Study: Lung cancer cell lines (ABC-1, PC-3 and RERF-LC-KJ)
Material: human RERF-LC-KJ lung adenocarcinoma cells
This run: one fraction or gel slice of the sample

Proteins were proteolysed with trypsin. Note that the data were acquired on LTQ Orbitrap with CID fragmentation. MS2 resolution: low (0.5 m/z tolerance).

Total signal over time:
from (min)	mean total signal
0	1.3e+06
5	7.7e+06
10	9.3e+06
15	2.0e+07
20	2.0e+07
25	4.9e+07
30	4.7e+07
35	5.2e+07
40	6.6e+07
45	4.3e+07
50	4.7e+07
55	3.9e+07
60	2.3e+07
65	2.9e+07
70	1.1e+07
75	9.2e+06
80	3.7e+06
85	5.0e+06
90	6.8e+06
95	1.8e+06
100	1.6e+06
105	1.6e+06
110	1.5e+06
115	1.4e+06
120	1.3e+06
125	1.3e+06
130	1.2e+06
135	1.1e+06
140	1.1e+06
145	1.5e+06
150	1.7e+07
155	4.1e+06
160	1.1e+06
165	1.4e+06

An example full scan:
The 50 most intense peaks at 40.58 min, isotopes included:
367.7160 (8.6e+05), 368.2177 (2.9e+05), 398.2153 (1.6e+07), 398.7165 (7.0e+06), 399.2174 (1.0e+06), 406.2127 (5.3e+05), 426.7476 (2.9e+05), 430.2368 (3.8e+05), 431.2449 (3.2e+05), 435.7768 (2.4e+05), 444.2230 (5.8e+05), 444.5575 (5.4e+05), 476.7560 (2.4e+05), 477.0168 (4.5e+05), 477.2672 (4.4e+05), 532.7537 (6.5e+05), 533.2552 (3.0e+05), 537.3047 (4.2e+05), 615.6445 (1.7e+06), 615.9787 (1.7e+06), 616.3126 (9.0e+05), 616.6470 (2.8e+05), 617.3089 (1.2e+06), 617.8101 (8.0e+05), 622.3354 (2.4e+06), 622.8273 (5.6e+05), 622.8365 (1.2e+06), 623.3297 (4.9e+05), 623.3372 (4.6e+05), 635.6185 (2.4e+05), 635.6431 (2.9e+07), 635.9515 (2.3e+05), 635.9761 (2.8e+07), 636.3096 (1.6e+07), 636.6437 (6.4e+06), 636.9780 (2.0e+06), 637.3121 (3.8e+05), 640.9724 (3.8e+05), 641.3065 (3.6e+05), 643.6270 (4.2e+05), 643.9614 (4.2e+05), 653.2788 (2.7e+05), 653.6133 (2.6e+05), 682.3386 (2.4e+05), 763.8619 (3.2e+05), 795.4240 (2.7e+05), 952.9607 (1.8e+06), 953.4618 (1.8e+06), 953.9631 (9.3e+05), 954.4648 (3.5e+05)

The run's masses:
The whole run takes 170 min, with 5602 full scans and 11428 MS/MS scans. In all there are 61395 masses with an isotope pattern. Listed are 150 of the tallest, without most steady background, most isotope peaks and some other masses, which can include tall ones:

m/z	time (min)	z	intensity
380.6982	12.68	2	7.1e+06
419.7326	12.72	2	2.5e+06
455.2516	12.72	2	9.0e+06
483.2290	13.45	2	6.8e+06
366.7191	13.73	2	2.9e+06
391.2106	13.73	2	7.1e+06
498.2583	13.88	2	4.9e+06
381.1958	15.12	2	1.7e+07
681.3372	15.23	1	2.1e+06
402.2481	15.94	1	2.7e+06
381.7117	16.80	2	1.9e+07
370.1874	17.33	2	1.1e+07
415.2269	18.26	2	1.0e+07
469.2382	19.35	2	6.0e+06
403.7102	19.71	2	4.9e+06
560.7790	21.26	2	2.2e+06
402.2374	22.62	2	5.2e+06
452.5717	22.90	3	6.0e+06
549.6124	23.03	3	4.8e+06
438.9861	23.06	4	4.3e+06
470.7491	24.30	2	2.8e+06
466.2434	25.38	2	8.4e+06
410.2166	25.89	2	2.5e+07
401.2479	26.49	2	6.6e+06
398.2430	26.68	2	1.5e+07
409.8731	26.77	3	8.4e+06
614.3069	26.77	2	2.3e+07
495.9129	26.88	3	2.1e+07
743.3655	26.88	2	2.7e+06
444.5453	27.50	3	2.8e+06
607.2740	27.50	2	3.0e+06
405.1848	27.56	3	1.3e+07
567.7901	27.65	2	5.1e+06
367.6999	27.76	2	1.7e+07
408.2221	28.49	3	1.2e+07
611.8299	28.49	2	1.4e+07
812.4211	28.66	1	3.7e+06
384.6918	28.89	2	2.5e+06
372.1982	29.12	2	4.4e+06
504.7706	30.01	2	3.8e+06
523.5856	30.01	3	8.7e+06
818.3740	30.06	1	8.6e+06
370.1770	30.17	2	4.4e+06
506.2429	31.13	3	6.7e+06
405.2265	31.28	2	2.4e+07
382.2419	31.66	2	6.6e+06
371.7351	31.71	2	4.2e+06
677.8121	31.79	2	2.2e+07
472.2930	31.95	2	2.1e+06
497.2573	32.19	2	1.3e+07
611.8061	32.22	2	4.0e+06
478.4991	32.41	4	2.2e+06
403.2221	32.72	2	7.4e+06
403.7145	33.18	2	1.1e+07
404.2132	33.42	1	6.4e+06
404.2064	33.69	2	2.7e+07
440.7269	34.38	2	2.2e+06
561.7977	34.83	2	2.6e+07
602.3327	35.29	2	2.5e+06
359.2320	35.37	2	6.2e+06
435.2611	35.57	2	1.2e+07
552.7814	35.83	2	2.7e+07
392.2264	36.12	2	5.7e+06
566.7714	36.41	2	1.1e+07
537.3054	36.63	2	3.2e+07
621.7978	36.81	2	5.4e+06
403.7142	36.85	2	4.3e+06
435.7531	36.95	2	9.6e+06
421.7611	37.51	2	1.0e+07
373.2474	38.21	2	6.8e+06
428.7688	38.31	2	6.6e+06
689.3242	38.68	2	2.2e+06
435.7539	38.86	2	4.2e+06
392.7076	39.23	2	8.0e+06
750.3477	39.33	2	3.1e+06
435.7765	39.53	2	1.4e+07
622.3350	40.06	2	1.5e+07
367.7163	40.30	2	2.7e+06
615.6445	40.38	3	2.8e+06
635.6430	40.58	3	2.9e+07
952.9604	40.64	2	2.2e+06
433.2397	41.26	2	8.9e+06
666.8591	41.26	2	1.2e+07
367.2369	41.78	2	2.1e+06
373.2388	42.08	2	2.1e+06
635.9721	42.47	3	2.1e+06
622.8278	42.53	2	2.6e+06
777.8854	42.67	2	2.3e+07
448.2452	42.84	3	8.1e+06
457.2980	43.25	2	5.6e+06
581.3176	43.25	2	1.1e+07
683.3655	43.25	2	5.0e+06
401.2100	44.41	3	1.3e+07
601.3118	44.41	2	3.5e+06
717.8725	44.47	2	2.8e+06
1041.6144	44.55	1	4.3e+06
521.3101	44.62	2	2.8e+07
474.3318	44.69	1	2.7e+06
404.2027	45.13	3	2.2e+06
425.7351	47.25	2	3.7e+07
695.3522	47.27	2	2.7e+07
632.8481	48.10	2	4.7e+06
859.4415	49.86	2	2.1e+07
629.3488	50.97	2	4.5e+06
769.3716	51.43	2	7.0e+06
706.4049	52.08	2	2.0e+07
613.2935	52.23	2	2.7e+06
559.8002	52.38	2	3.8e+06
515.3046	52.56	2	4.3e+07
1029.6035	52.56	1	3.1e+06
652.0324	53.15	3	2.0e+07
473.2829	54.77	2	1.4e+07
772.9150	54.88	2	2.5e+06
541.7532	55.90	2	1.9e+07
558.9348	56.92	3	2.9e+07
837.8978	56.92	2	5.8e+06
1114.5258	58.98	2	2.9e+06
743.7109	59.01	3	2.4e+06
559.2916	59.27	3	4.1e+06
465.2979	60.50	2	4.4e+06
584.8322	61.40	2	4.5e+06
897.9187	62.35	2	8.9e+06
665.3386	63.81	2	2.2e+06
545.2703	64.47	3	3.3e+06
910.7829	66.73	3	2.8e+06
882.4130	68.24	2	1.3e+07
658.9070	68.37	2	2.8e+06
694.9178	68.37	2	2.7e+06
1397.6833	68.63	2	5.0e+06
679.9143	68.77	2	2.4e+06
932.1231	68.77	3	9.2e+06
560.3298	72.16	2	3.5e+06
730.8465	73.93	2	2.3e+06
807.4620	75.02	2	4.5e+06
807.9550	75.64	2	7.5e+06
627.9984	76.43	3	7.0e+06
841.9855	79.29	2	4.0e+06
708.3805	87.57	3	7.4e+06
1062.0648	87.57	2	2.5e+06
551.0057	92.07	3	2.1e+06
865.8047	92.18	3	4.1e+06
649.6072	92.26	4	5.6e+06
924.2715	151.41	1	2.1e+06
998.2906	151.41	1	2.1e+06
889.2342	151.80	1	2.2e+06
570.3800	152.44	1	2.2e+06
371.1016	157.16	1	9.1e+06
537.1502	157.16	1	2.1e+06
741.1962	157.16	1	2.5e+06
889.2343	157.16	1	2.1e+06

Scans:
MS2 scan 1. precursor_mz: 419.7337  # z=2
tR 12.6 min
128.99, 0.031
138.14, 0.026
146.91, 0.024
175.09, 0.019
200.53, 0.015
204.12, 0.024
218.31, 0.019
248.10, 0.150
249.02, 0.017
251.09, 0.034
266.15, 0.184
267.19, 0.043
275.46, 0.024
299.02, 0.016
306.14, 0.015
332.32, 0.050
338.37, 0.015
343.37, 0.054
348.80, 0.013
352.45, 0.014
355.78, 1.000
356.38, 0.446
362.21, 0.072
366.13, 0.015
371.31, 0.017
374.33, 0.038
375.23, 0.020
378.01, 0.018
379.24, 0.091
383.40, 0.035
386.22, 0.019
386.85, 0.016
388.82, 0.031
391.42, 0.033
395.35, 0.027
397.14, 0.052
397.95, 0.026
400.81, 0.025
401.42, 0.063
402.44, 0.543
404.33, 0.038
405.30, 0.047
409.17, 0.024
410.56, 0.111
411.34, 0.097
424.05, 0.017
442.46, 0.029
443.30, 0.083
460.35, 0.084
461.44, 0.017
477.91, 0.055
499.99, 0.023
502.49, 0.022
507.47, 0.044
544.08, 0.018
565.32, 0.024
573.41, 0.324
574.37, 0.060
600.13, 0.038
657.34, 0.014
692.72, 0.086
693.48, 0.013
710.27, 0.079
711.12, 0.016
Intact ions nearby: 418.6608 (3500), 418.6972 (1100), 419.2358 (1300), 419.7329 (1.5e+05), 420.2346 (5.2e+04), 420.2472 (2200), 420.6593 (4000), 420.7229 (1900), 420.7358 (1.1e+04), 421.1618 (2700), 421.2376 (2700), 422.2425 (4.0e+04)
First choice: GAHLQGGAK
Confidence: firm
Fragment ions:
b3-H2O 248.10
b3 266.15
y4 332.32
y7^2 355.78
b4 379.24
prec-H2O^2 410.56
y5-NH3 443.30
y5 460.35
y5+i 461.44
b5 507.47
y6 573.41
y6+i 574.37

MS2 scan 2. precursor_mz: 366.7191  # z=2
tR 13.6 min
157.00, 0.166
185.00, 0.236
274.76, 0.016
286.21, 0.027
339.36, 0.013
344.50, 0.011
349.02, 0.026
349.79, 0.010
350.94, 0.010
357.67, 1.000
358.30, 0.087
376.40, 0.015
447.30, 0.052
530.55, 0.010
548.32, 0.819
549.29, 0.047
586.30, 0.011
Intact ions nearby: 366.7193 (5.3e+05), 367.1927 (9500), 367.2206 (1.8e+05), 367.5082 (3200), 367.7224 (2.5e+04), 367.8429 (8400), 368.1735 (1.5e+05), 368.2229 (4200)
First choice: LATATGAK
Confidence: firm
Fragment ions:
a2 157.00
b2 185.00
b3 286.21
prec-H2O^2 357.67
y5 447.30
y6 548.32
y6+i 549.29
b7 586.30

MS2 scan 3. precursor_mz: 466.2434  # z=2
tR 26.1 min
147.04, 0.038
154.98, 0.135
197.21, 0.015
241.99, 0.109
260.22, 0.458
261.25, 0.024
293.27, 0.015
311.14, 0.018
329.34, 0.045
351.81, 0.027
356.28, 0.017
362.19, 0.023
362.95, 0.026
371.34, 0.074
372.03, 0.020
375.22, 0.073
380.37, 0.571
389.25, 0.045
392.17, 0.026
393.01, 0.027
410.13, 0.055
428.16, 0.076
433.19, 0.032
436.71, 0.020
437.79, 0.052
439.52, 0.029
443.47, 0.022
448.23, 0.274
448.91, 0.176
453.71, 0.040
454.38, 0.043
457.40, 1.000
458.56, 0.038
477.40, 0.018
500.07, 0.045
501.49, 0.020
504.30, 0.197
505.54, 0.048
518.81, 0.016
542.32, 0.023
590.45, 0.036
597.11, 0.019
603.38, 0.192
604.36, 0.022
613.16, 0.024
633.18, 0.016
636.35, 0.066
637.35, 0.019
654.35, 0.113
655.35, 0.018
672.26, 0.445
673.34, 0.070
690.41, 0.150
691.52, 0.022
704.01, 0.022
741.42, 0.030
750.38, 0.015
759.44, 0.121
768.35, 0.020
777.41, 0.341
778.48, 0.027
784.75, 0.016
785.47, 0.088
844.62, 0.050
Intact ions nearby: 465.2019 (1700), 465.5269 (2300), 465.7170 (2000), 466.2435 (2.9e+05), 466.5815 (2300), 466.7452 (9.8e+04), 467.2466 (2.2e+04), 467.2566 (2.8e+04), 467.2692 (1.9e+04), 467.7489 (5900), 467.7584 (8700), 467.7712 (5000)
First choice: GPSSVEDIK
Confidence: firm
Fragment ions:
y1 147.04
b2 154.98
b3 241.99
y2 260.22
b4-H2O 311.14
y3 375.22
y7-H2O^2 380.37
y7^2 389.25
b5-H2O 410.13
b5 428.16
y8^2 437.79
prec-H2O^2 457.40
y4 504.30
y5 603.38
y5+i 604.36
b7-H2O 654.35
b7-H2O+i 655.35
b7 672.26
y6 690.41
y6+i 691.52
y7-H2O 759.44
y7 777.41
y7+i 778.48
b8 785.47

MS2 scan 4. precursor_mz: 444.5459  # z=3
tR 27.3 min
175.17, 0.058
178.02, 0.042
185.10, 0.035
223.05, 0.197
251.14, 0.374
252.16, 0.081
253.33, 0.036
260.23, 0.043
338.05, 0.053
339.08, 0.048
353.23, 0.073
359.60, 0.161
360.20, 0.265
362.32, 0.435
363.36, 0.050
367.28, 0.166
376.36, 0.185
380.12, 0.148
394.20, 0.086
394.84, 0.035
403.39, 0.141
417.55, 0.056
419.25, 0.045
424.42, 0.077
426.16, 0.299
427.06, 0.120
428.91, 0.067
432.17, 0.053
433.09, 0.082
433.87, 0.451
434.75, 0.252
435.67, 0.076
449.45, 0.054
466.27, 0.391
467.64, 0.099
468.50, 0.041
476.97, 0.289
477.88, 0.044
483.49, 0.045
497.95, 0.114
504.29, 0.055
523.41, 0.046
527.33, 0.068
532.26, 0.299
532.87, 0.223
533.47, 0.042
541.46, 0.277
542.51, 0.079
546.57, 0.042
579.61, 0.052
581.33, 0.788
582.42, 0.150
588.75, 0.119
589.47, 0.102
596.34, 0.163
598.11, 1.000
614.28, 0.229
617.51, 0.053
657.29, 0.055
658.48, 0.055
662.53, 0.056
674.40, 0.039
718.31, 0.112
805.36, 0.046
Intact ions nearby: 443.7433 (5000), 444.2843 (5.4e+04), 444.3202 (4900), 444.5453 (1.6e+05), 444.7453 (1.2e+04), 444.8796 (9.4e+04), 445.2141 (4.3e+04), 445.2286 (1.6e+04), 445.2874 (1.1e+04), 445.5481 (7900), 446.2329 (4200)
First choice: HLEFSHDQYR
Confidence: firm
Fragment ions:
y1 175.17
a2 223.05
b2 251.14
y5^2 359.60
b6-H2O^2 367.28
b6^2 376.36
b3 380.12
y6-H2O^2 394.20
y6^2 403.39
b7^2 433.87
y3 466.27
y7^2 476.97
b8^2 497.95
b4 527.33
y8-H2O^2 532.26
y8^2 541.46
y4 581.33
y4+i 582.42
y9-H2O^2 588.75
y9^2 598.11
b5 614.28
y5 718.31
y6 805.36

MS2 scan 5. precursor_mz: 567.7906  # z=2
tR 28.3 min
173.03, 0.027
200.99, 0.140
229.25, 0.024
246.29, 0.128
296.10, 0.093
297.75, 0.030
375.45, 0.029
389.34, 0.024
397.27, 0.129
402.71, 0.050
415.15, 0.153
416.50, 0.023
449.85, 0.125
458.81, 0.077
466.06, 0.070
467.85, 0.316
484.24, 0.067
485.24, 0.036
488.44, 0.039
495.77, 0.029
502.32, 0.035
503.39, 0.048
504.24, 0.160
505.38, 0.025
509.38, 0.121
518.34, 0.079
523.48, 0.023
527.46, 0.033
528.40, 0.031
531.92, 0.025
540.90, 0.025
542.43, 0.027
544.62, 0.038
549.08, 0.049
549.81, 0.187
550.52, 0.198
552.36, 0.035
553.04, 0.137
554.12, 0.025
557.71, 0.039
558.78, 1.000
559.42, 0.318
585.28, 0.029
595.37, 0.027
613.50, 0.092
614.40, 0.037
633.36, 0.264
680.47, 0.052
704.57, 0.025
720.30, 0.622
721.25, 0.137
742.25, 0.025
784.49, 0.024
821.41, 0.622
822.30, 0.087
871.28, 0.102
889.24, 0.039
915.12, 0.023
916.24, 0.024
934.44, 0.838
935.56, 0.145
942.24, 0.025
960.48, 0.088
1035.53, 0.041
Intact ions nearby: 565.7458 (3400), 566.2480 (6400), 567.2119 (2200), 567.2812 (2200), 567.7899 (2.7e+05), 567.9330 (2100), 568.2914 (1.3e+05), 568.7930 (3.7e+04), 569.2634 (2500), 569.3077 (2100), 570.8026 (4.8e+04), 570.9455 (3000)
First choice: VTLTSEEEAR
Confidence: firm
Fragment ions:
a2 173.03
b2 200.99
y2 246.29
b3-H2O 296.10
b4-H2O 397.27
b4 415.15
y8^2 467.85
b5-H2O 484.24
b5 502.32
y4 504.24
y4+i 505.38
y9-H2O^2 509.38
y9^2 518.34
prec-H2O^2 558.78
y5 633.36
y6 720.30
y6+i 721.25
y7 821.41
y7+i 822.30
y8 934.44
y8+i 935.56
b9 960.48
y9 1035.53

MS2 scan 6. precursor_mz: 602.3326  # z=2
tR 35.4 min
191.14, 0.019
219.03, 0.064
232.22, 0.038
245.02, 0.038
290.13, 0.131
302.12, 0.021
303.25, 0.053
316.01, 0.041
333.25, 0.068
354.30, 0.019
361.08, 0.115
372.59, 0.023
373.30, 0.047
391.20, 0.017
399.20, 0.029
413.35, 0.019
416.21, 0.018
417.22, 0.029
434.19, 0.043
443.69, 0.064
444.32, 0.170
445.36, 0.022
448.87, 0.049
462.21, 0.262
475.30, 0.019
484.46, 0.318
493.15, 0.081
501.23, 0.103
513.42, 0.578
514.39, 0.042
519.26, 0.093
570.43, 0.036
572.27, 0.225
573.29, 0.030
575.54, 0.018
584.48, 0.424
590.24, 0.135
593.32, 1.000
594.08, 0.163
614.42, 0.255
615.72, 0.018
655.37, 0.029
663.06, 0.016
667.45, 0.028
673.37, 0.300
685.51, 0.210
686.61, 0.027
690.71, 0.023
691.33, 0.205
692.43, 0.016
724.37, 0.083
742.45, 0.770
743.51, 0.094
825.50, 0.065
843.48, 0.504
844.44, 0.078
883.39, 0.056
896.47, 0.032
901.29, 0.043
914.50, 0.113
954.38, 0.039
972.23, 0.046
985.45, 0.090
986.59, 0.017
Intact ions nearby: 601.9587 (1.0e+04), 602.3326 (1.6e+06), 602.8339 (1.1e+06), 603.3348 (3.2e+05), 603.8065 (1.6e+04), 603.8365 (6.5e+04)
First choice: FAAATGATPIAGR
Confidence: firm
Fragment ions:
a2 191.14
b2 219.03
y2 232.22
b3 290.13
y3 303.25
a4 333.25
b4 361.08
y4-NH3 399.20
y4 416.21
a5 434.19
b5-H2O 444.32
b5-H2O+i 445.36
b5 462.21
y11-H2O^2 484.46
y11^2 493.15
b6-H2O 501.23
y5 513.42
y5+i 514.39
b6 519.26
b7-H2O 572.27
b7 590.24
prec-H2O^2 593.32
y6 614.42
y7-H2O 667.45
b8-H2O 673.37
y7 685.51
y7+i 686.61
b8 691.33
b8+i 692.43
y8-H2O 724.37
y8 742.45
y8+i 743.51
y9-H2O 825.50
y9 843.48
y9+i 844.44
b10-H2O 883.39
y10-H2O 896.47
y10 914.50
y11 985.45
y11+i 986.59

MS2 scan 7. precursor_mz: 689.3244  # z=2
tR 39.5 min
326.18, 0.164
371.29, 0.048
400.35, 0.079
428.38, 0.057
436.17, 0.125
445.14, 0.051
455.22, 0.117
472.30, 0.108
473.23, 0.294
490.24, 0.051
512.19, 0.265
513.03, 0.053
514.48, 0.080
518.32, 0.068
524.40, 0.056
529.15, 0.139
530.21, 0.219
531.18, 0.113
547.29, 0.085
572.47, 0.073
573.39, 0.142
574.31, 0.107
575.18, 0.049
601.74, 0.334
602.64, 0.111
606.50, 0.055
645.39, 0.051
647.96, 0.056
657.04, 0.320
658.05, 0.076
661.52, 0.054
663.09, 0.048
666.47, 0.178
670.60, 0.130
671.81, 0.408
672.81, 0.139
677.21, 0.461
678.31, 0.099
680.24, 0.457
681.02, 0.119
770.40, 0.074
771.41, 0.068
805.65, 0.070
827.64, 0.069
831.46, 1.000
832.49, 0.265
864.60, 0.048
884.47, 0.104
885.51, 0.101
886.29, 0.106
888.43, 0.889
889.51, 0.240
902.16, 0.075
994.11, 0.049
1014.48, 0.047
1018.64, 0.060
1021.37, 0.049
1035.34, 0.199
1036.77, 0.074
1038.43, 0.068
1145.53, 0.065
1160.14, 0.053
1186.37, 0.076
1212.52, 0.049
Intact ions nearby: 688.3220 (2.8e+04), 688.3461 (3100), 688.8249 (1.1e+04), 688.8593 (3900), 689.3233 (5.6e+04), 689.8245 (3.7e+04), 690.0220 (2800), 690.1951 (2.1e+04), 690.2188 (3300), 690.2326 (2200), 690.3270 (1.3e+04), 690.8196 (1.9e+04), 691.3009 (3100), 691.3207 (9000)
First choice: GGGGNFGPGPGSNFR
Confidence: good
Fragment ions:
b5-NH3 326.18
y3 436.17
b6-H2O 472.30
b6-NH3 473.23
b6 490.24
y10^2 518.32
b7-H2O 529.15
b7-NH3 530.21
b7 547.29
y6 677.21
y6+i 678.31
prec-H2O^2 680.24
a10 770.40
y8 831.46
y8+i 832.49
y9 888.43
y9+i 889.51
y10 1035.34
b13-H2O 1038.43
b14-NH3 1186.37

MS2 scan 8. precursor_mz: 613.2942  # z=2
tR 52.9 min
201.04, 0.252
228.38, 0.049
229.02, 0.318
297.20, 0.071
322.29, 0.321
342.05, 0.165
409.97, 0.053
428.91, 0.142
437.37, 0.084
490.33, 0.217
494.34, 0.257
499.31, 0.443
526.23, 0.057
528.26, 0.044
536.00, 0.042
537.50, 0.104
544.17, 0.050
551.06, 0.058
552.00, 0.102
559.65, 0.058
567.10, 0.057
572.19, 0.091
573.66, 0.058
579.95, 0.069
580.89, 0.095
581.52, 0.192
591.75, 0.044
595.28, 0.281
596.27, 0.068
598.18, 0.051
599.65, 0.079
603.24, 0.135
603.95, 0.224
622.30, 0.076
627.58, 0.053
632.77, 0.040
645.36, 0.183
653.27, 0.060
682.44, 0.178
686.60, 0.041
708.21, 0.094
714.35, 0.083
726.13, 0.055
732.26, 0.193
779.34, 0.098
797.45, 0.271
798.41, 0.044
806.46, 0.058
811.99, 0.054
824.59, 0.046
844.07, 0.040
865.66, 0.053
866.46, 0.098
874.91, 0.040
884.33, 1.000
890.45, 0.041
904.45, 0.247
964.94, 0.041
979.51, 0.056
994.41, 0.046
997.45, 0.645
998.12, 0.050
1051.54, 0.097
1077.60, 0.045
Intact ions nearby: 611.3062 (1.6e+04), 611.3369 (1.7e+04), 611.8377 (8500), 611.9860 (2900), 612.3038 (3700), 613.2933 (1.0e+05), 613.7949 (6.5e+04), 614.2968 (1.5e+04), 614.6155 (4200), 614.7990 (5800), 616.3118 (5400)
First choice: DIISDTSGDFR
Confidence: firm
Fragment ions:
a2 201.04
b2 229.02
y2 322.29
b3 or y6^2 342.05
y3 437.37
y9-H2O^2 490.33
y4 494.34
y9^2 499.31
b5-H2O 526.23
b5 544.17
y5 581.52
b6 645.36
y6 682.44
b7-H2O 714.35
b7 732.26
y7-H2O 779.34
y7 797.45
y7+i 798.41
y8-H2O 866.46
y8 884.33
b9 904.45
y9-H2O 979.51
y9 997.45
b10 1051.54

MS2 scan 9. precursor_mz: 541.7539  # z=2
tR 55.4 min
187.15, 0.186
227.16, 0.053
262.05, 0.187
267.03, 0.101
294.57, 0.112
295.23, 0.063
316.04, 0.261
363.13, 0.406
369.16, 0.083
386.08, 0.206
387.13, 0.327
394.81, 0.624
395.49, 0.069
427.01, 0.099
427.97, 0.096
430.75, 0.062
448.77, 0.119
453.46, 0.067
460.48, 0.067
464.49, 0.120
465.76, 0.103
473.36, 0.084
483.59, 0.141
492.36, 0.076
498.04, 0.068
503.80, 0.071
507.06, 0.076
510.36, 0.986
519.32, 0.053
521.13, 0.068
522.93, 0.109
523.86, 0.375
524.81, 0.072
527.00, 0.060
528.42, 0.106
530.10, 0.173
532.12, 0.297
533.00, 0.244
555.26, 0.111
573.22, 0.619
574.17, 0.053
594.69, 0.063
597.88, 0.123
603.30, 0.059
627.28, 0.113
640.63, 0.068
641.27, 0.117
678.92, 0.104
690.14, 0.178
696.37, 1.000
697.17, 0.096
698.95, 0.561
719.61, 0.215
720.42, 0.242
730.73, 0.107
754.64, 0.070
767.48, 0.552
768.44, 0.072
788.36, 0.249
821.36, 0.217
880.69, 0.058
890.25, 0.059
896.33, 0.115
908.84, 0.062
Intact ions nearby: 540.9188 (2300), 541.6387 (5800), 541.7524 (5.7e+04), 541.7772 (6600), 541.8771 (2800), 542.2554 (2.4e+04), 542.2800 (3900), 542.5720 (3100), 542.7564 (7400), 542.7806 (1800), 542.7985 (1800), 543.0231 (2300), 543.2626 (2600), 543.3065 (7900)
First choice: DAEAWFTSR
Confidence: firm
Fragment ions:
b2 187.15
y2 262.05
b3 316.04
y3 363.13
b4-H2O 369.16
b4 387.13
y7^2 448.77
y4-H2O 492.36
y4 510.36
b5-H2O 555.26
b5 573.22
b5+i 574.17
y5 696.37
y5+i 697.17
b6 720.42
y6 767.48
y6+i 768.44
b7 821.36
b8-H2O 890.25
y7 896.33

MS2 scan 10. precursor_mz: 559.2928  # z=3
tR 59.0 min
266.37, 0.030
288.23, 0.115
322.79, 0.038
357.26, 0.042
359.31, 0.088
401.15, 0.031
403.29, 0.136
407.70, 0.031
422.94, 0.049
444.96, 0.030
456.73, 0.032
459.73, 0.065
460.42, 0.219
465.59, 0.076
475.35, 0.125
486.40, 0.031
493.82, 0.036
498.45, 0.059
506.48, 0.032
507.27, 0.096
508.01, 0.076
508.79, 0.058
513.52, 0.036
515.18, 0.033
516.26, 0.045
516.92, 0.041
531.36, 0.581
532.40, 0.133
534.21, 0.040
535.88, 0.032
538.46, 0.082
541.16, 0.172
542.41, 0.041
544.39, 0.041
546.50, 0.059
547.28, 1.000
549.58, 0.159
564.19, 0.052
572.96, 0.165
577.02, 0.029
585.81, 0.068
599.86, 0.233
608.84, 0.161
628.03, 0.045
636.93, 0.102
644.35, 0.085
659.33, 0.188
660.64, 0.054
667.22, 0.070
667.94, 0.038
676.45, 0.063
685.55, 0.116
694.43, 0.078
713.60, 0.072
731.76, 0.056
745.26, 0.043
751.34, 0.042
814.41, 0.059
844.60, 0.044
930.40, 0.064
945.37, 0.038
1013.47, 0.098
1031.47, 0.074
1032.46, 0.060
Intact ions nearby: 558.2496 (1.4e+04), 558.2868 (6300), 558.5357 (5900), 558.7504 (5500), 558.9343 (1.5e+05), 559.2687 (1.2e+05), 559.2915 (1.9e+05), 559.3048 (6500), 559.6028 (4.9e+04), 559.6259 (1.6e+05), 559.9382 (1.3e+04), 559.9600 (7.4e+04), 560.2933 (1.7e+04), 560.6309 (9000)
First choice: FSHEEIAMATVTALR
Confidence: firm
Fragment ions:
y2 288.23
y3 359.31
b7^2 407.70
y4 460.42
b11-H2O^2 599.86
b11^2 608.84
b12^2 659.33
b7 814.41
b8 945.37

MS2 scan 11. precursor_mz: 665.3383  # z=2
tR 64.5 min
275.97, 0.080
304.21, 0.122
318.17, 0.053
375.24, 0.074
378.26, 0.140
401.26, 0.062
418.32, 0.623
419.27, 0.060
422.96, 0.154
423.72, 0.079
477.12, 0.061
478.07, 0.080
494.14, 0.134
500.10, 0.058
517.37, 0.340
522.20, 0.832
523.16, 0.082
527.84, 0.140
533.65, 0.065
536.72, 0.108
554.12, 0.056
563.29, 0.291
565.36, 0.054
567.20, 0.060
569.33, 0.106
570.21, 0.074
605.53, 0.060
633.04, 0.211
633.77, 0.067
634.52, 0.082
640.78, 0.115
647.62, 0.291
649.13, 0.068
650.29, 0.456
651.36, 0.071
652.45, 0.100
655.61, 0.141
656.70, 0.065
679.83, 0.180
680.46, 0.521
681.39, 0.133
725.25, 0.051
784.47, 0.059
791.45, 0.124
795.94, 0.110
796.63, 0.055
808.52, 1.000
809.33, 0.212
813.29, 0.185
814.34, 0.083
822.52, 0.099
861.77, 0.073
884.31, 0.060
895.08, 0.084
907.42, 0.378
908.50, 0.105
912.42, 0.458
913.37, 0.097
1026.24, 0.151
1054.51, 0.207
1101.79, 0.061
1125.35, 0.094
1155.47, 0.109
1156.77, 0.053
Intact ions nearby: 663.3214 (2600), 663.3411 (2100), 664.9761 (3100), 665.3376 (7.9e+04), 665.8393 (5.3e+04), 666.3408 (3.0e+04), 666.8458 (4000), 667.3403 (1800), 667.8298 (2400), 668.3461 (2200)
First choice: GFAFVQYVNER
Confidence: firm
Fragment ions:
b3 275.97
y2 304.21
y3-NH3 401.26
y3 418.32
y3+i 419.27
b4 422.96
y4-NH3 500.10
y4 517.37
b5 522.20
b5+i 523.16
y8^2 527.84
y9^2 563.29
b6 650.29
b6+i 651.36
y5 680.46
y5+i 681.39
y6 808.52
y6+i 809.33
b7 813.29
b7+i 814.34
y7 907.42
y7+i 908.50
b8 912.42
b8+i 913.37
y8 1054.51
y9 1125.35
b10 1155.47

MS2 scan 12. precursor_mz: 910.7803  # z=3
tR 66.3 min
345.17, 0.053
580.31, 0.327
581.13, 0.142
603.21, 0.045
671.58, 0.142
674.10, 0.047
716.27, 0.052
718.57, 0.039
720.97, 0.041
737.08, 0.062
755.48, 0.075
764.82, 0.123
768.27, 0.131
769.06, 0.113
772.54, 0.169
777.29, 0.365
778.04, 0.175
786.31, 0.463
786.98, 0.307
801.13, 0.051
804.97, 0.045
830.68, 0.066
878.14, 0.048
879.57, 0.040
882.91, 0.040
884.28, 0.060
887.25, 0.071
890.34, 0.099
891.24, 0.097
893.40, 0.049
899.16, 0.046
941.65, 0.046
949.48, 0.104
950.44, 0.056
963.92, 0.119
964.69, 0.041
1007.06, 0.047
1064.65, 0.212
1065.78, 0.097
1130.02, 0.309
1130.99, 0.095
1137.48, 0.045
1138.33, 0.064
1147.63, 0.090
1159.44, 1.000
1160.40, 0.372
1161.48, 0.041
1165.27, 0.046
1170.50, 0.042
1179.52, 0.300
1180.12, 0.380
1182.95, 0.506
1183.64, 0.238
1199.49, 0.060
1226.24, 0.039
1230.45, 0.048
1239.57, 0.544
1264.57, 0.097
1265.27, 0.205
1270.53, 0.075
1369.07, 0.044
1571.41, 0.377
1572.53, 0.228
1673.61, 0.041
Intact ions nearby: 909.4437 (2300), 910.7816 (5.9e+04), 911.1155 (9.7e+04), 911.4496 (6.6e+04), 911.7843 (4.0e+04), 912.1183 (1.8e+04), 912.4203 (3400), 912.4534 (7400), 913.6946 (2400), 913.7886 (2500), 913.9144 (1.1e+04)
First choice: TTGIVMDSGDGVTHTVPIYEGYALPH
Confidence: firm
Fragment ions:
a4 345.17
y10^2 580.31
b6 603.21
b15^2 737.08
y7-H2O 768.27
b16-H2O^2 or a8 777.29
y7 786.31
y8 949.48
y8+i 950.44
y18^2 or b19-H2O^2 963.92
y19^2 1007.06
y20^2 1064.65
y21^2 1130.02
b22^2 1147.63
y10 1159.44
y10+i 1160.40
y22-H2O^2 1170.50
y22^2 1179.52
b23^2 1182.95
b24^2 1239.57
y24^2 1264.57
b16 1571.41
b16+i 1572.53

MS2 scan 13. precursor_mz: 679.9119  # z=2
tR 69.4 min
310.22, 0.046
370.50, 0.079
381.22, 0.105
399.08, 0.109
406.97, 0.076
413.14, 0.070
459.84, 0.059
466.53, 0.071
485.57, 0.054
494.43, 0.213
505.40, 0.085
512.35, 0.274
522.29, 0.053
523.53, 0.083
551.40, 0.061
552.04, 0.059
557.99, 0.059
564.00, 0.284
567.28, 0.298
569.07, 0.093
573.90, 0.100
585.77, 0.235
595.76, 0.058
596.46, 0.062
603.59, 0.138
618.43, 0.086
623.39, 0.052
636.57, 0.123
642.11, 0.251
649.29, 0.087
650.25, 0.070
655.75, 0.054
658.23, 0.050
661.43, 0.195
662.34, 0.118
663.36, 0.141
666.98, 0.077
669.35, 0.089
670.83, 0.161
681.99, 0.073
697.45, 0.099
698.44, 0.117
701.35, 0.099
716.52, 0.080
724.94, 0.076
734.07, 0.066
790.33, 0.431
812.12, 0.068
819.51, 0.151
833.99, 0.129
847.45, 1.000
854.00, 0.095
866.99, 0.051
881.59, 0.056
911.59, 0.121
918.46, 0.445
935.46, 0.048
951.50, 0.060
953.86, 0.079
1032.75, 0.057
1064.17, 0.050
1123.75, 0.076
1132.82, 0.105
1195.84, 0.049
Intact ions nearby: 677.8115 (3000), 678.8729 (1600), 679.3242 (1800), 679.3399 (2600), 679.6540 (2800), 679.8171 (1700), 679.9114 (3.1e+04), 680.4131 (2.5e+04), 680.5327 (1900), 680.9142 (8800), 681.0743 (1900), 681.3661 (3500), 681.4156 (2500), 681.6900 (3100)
First choice: IITLAGPTNAIFK
Confidence: firm
Fragment ions:
b3-H2O 310.22
y9^2 459.84
b5-H2O 494.43
b5 512.35
b6-H2O 551.40
y11^2 567.28
y12^2 623.39
prec-H2O^2 670.83
y7 790.33
y8 847.45
b9 881.59
y9 918.46
b10-NH3 935.46

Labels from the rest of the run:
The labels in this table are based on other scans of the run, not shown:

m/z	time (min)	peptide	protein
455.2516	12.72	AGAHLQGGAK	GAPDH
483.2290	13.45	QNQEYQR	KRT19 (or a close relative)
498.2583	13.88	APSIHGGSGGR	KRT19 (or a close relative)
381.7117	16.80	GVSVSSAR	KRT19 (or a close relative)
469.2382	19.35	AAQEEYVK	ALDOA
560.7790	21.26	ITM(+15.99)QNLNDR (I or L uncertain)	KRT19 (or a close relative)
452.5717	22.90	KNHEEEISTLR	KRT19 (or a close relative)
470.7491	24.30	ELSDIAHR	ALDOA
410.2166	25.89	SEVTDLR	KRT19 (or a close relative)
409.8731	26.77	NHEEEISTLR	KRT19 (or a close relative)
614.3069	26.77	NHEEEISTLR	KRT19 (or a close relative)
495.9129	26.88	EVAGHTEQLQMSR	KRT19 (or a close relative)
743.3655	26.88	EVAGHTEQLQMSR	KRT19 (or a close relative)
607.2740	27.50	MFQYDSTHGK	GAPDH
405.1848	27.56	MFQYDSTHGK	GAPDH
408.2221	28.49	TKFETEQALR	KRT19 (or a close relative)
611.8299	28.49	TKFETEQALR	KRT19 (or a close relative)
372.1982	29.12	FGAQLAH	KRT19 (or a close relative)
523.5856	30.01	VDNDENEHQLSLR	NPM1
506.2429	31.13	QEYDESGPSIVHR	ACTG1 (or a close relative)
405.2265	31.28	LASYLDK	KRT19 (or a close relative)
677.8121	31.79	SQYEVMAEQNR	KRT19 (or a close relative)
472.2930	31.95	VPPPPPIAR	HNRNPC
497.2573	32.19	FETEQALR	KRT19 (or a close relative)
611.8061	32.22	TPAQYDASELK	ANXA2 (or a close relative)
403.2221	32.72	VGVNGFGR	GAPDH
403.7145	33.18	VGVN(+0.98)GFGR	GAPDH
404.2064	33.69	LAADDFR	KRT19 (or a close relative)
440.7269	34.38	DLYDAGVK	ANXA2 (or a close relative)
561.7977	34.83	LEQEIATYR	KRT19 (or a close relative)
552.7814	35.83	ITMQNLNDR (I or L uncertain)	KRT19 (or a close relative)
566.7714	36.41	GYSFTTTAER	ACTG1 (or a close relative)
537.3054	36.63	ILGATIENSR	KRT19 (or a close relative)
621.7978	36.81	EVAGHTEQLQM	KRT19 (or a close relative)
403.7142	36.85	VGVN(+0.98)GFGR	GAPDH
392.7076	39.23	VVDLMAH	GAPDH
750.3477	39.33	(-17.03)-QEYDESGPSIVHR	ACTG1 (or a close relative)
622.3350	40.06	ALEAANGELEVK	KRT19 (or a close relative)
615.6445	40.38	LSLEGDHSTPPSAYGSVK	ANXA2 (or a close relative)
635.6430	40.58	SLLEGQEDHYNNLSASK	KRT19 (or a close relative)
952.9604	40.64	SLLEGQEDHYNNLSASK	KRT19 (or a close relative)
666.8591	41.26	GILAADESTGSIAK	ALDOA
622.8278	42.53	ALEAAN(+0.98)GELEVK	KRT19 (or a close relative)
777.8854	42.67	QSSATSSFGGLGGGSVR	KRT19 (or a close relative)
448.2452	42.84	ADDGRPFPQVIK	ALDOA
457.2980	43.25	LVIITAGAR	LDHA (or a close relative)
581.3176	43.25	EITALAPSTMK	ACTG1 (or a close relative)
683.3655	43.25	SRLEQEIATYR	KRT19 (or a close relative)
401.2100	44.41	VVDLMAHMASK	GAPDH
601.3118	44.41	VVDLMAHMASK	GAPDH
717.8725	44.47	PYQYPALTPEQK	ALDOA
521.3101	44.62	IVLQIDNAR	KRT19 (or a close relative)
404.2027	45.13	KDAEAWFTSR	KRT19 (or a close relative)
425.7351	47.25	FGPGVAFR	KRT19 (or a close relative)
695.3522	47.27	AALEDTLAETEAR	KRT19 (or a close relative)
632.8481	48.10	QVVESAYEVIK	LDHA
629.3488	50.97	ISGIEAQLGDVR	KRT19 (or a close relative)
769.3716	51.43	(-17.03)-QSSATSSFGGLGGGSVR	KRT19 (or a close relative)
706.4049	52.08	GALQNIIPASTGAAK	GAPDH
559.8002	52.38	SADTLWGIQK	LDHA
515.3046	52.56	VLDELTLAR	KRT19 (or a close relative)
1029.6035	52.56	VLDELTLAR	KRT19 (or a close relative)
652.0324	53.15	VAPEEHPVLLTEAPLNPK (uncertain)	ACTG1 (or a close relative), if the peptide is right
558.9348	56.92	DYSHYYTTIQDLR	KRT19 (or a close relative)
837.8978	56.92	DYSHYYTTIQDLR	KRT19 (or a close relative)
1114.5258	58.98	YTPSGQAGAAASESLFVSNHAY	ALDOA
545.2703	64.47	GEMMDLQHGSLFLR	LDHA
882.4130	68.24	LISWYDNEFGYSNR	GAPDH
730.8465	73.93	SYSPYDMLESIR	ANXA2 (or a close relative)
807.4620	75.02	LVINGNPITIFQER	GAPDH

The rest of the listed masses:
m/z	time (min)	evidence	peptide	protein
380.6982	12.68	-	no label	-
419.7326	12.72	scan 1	GAHLQGGAK	GAPDH
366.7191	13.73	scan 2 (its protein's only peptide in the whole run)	LATATGAK	WDR11 (rests on one peptide)
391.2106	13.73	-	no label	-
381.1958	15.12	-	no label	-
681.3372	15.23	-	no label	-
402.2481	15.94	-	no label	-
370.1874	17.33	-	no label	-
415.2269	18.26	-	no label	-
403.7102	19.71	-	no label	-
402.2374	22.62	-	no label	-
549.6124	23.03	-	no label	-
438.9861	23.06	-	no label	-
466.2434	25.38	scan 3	GPSSVEDIK	NPM1
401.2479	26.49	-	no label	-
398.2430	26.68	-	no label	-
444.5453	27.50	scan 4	HLEFSHDQYR	NANS
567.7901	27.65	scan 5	VTLTSEEEAR	LDHA
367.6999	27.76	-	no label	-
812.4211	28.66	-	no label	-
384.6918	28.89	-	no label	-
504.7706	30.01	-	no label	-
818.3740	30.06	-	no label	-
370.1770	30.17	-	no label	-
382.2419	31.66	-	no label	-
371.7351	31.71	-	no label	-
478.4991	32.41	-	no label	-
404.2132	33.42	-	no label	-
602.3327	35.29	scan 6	FAAATGATPIAGR	RPSA (or a close relative)
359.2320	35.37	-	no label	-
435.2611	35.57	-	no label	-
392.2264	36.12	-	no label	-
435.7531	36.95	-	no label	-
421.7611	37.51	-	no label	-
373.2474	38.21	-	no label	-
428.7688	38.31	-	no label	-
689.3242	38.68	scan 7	GGGGNFGPGPGSNFR	HNRNPA2B1
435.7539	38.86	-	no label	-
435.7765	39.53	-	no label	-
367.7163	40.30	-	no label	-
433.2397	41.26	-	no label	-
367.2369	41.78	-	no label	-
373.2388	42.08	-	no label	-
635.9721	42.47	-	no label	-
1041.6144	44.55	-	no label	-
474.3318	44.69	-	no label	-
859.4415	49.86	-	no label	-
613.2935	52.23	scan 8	DIISDTSGDFR	ANXA2 (or a close relative)
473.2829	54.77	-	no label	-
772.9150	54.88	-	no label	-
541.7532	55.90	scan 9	DAEAWFTSR	KRT19 (or a close relative)
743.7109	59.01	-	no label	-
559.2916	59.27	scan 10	FSHEEIAMATVTALR	ALDOA
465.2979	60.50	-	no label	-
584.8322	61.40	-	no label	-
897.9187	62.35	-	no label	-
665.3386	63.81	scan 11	GFAFVQYVNER	HNRNPC
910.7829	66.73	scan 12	TTGIVMDSGDGVTHTVPIYEGYALPH	ACTG1 (or a close relative)
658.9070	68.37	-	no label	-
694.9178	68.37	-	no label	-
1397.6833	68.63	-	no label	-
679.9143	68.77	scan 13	IITLAGPTNAIFK	PCBP2
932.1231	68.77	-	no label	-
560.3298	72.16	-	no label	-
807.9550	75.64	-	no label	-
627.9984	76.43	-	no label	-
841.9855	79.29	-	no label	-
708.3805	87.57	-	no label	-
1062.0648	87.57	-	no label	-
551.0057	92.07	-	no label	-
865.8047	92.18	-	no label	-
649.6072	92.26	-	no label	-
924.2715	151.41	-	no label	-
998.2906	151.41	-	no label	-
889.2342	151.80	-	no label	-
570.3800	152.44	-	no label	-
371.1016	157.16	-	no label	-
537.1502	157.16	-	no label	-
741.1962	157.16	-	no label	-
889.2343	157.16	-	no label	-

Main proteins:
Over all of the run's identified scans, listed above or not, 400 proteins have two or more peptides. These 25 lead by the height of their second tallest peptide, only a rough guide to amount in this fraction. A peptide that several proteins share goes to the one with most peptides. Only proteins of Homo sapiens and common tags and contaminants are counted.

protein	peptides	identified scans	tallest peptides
Keratin, type I cytoskeletal 19 (KRT19, P08727)	69	802	4.3e+07 3.7e+07 3.2e+07
Glyceraldehyde-3-phosphate dehydrogenase (GAPDH, P04406)	37	197	2.0e+07 1.6e+07 1.3e+07
Actin, cytoplasmic 2 (ACTG1, P63261) (or a close relative)	25	161	2.0e+07 1.2e+07 1.2e+07
Nucleophosmin (NPM1, P06748)	11	39	8.7e+06 8.4e+06 4.2e+06
Fructose-bisphosphate aldolase A (ALDOA, P04075)	22	85	1.2e+07 8.1e+06 6.4e+06
L-lactate dehydrogenase A chain (LDHA, P00338)	17	45	5.6e+06 5.1e+06 4.7e+06
Annexin A2 (ANXA2, P07355)	18	51	4.0e+06 3.1e+06 2.8e+06
Heterogeneous nuclear ribonucleoproteins A2/B1 (HNRNPA2B1, P22626)	18	38	2.3e+06 2.2e+06 1.7e+06
Heterogeneous nuclear ribonucleoproteins C1/C2 (HNRNPC, P07910)	18	34	2.4e+06 2.2e+06 2.1e+06
Small ribosomal subunit protein uS2 (RPSA, P08865)	13	27	2.5e+06 2.0e+06 1.2e+06
N-acetylneuraminate-9-phosphate synthase (NANS, Q9NR45)	12	25	2.8e+06 1.9e+06 1.5e+06
Keratin, type I cytoskeletal 18 (KRT18, P05783)	21	44	1.8e+06 1.8e+06 1.2e+06
Trypsin (P00761, Sus scrofa), a common contaminant	5	17	2.0e+06 1.8e+06 7.5e+05
Phosphoglycerate kinase 1 (PGK1, P00558)	18	27	1.9e+06 1.6e+06 9.6e+05
Keratin, type II cytoskeletal 8 (KRT8, P05787)	21	30	1.5e+06 1.4e+06 1.2e+06
Medium-chain specific acyl-CoA dehydrogenase, mitochondrial (ACADM, P11310)	15	20	1.6e+06 1.4e+06 1.1e+06
Annexin A1 (ANXA1, P04083)	13	24	1.6e+06 1.3e+06 1.1e+06
N(G),N(G)-dimethylarginine dimethylaminohydrolase 1 (DDAH1, O94760)	16	28	2.0e+06 1.2e+06 9.5e+05
Mitogen-activated protein kinase 1 (MAPK1, P28482)	12	21	1.3e+06 1.1e+06 9.0e+05
Protein SET (SET, Q01105) (or a close relative)	5	8	1.3e+06 1.1e+06 7.6e+05
Transaldolase (TALDO1, P37837)	13	18	2.9e+06 1.0e+06 1.0e+06
Farnesyl pyrophosphate synthase (FDPS, P14324)	6	8	1.4e+06 9.9e+05 9.2e+05
Elongation factor 1-alpha 1 (EEF1A1, P68104) (or a close relative)	11	17	2.0e+06 9.7e+05 8.2e+05
Elongation factor 1-delta (EEF1D, P29692)	10	15	1.4e+06 8.6e+05 8.1e+05
Poly(rC)-binding protein 1 (PCBP1, Q15365)	12	21	2.2e+06 8.1e+05 8.0e+05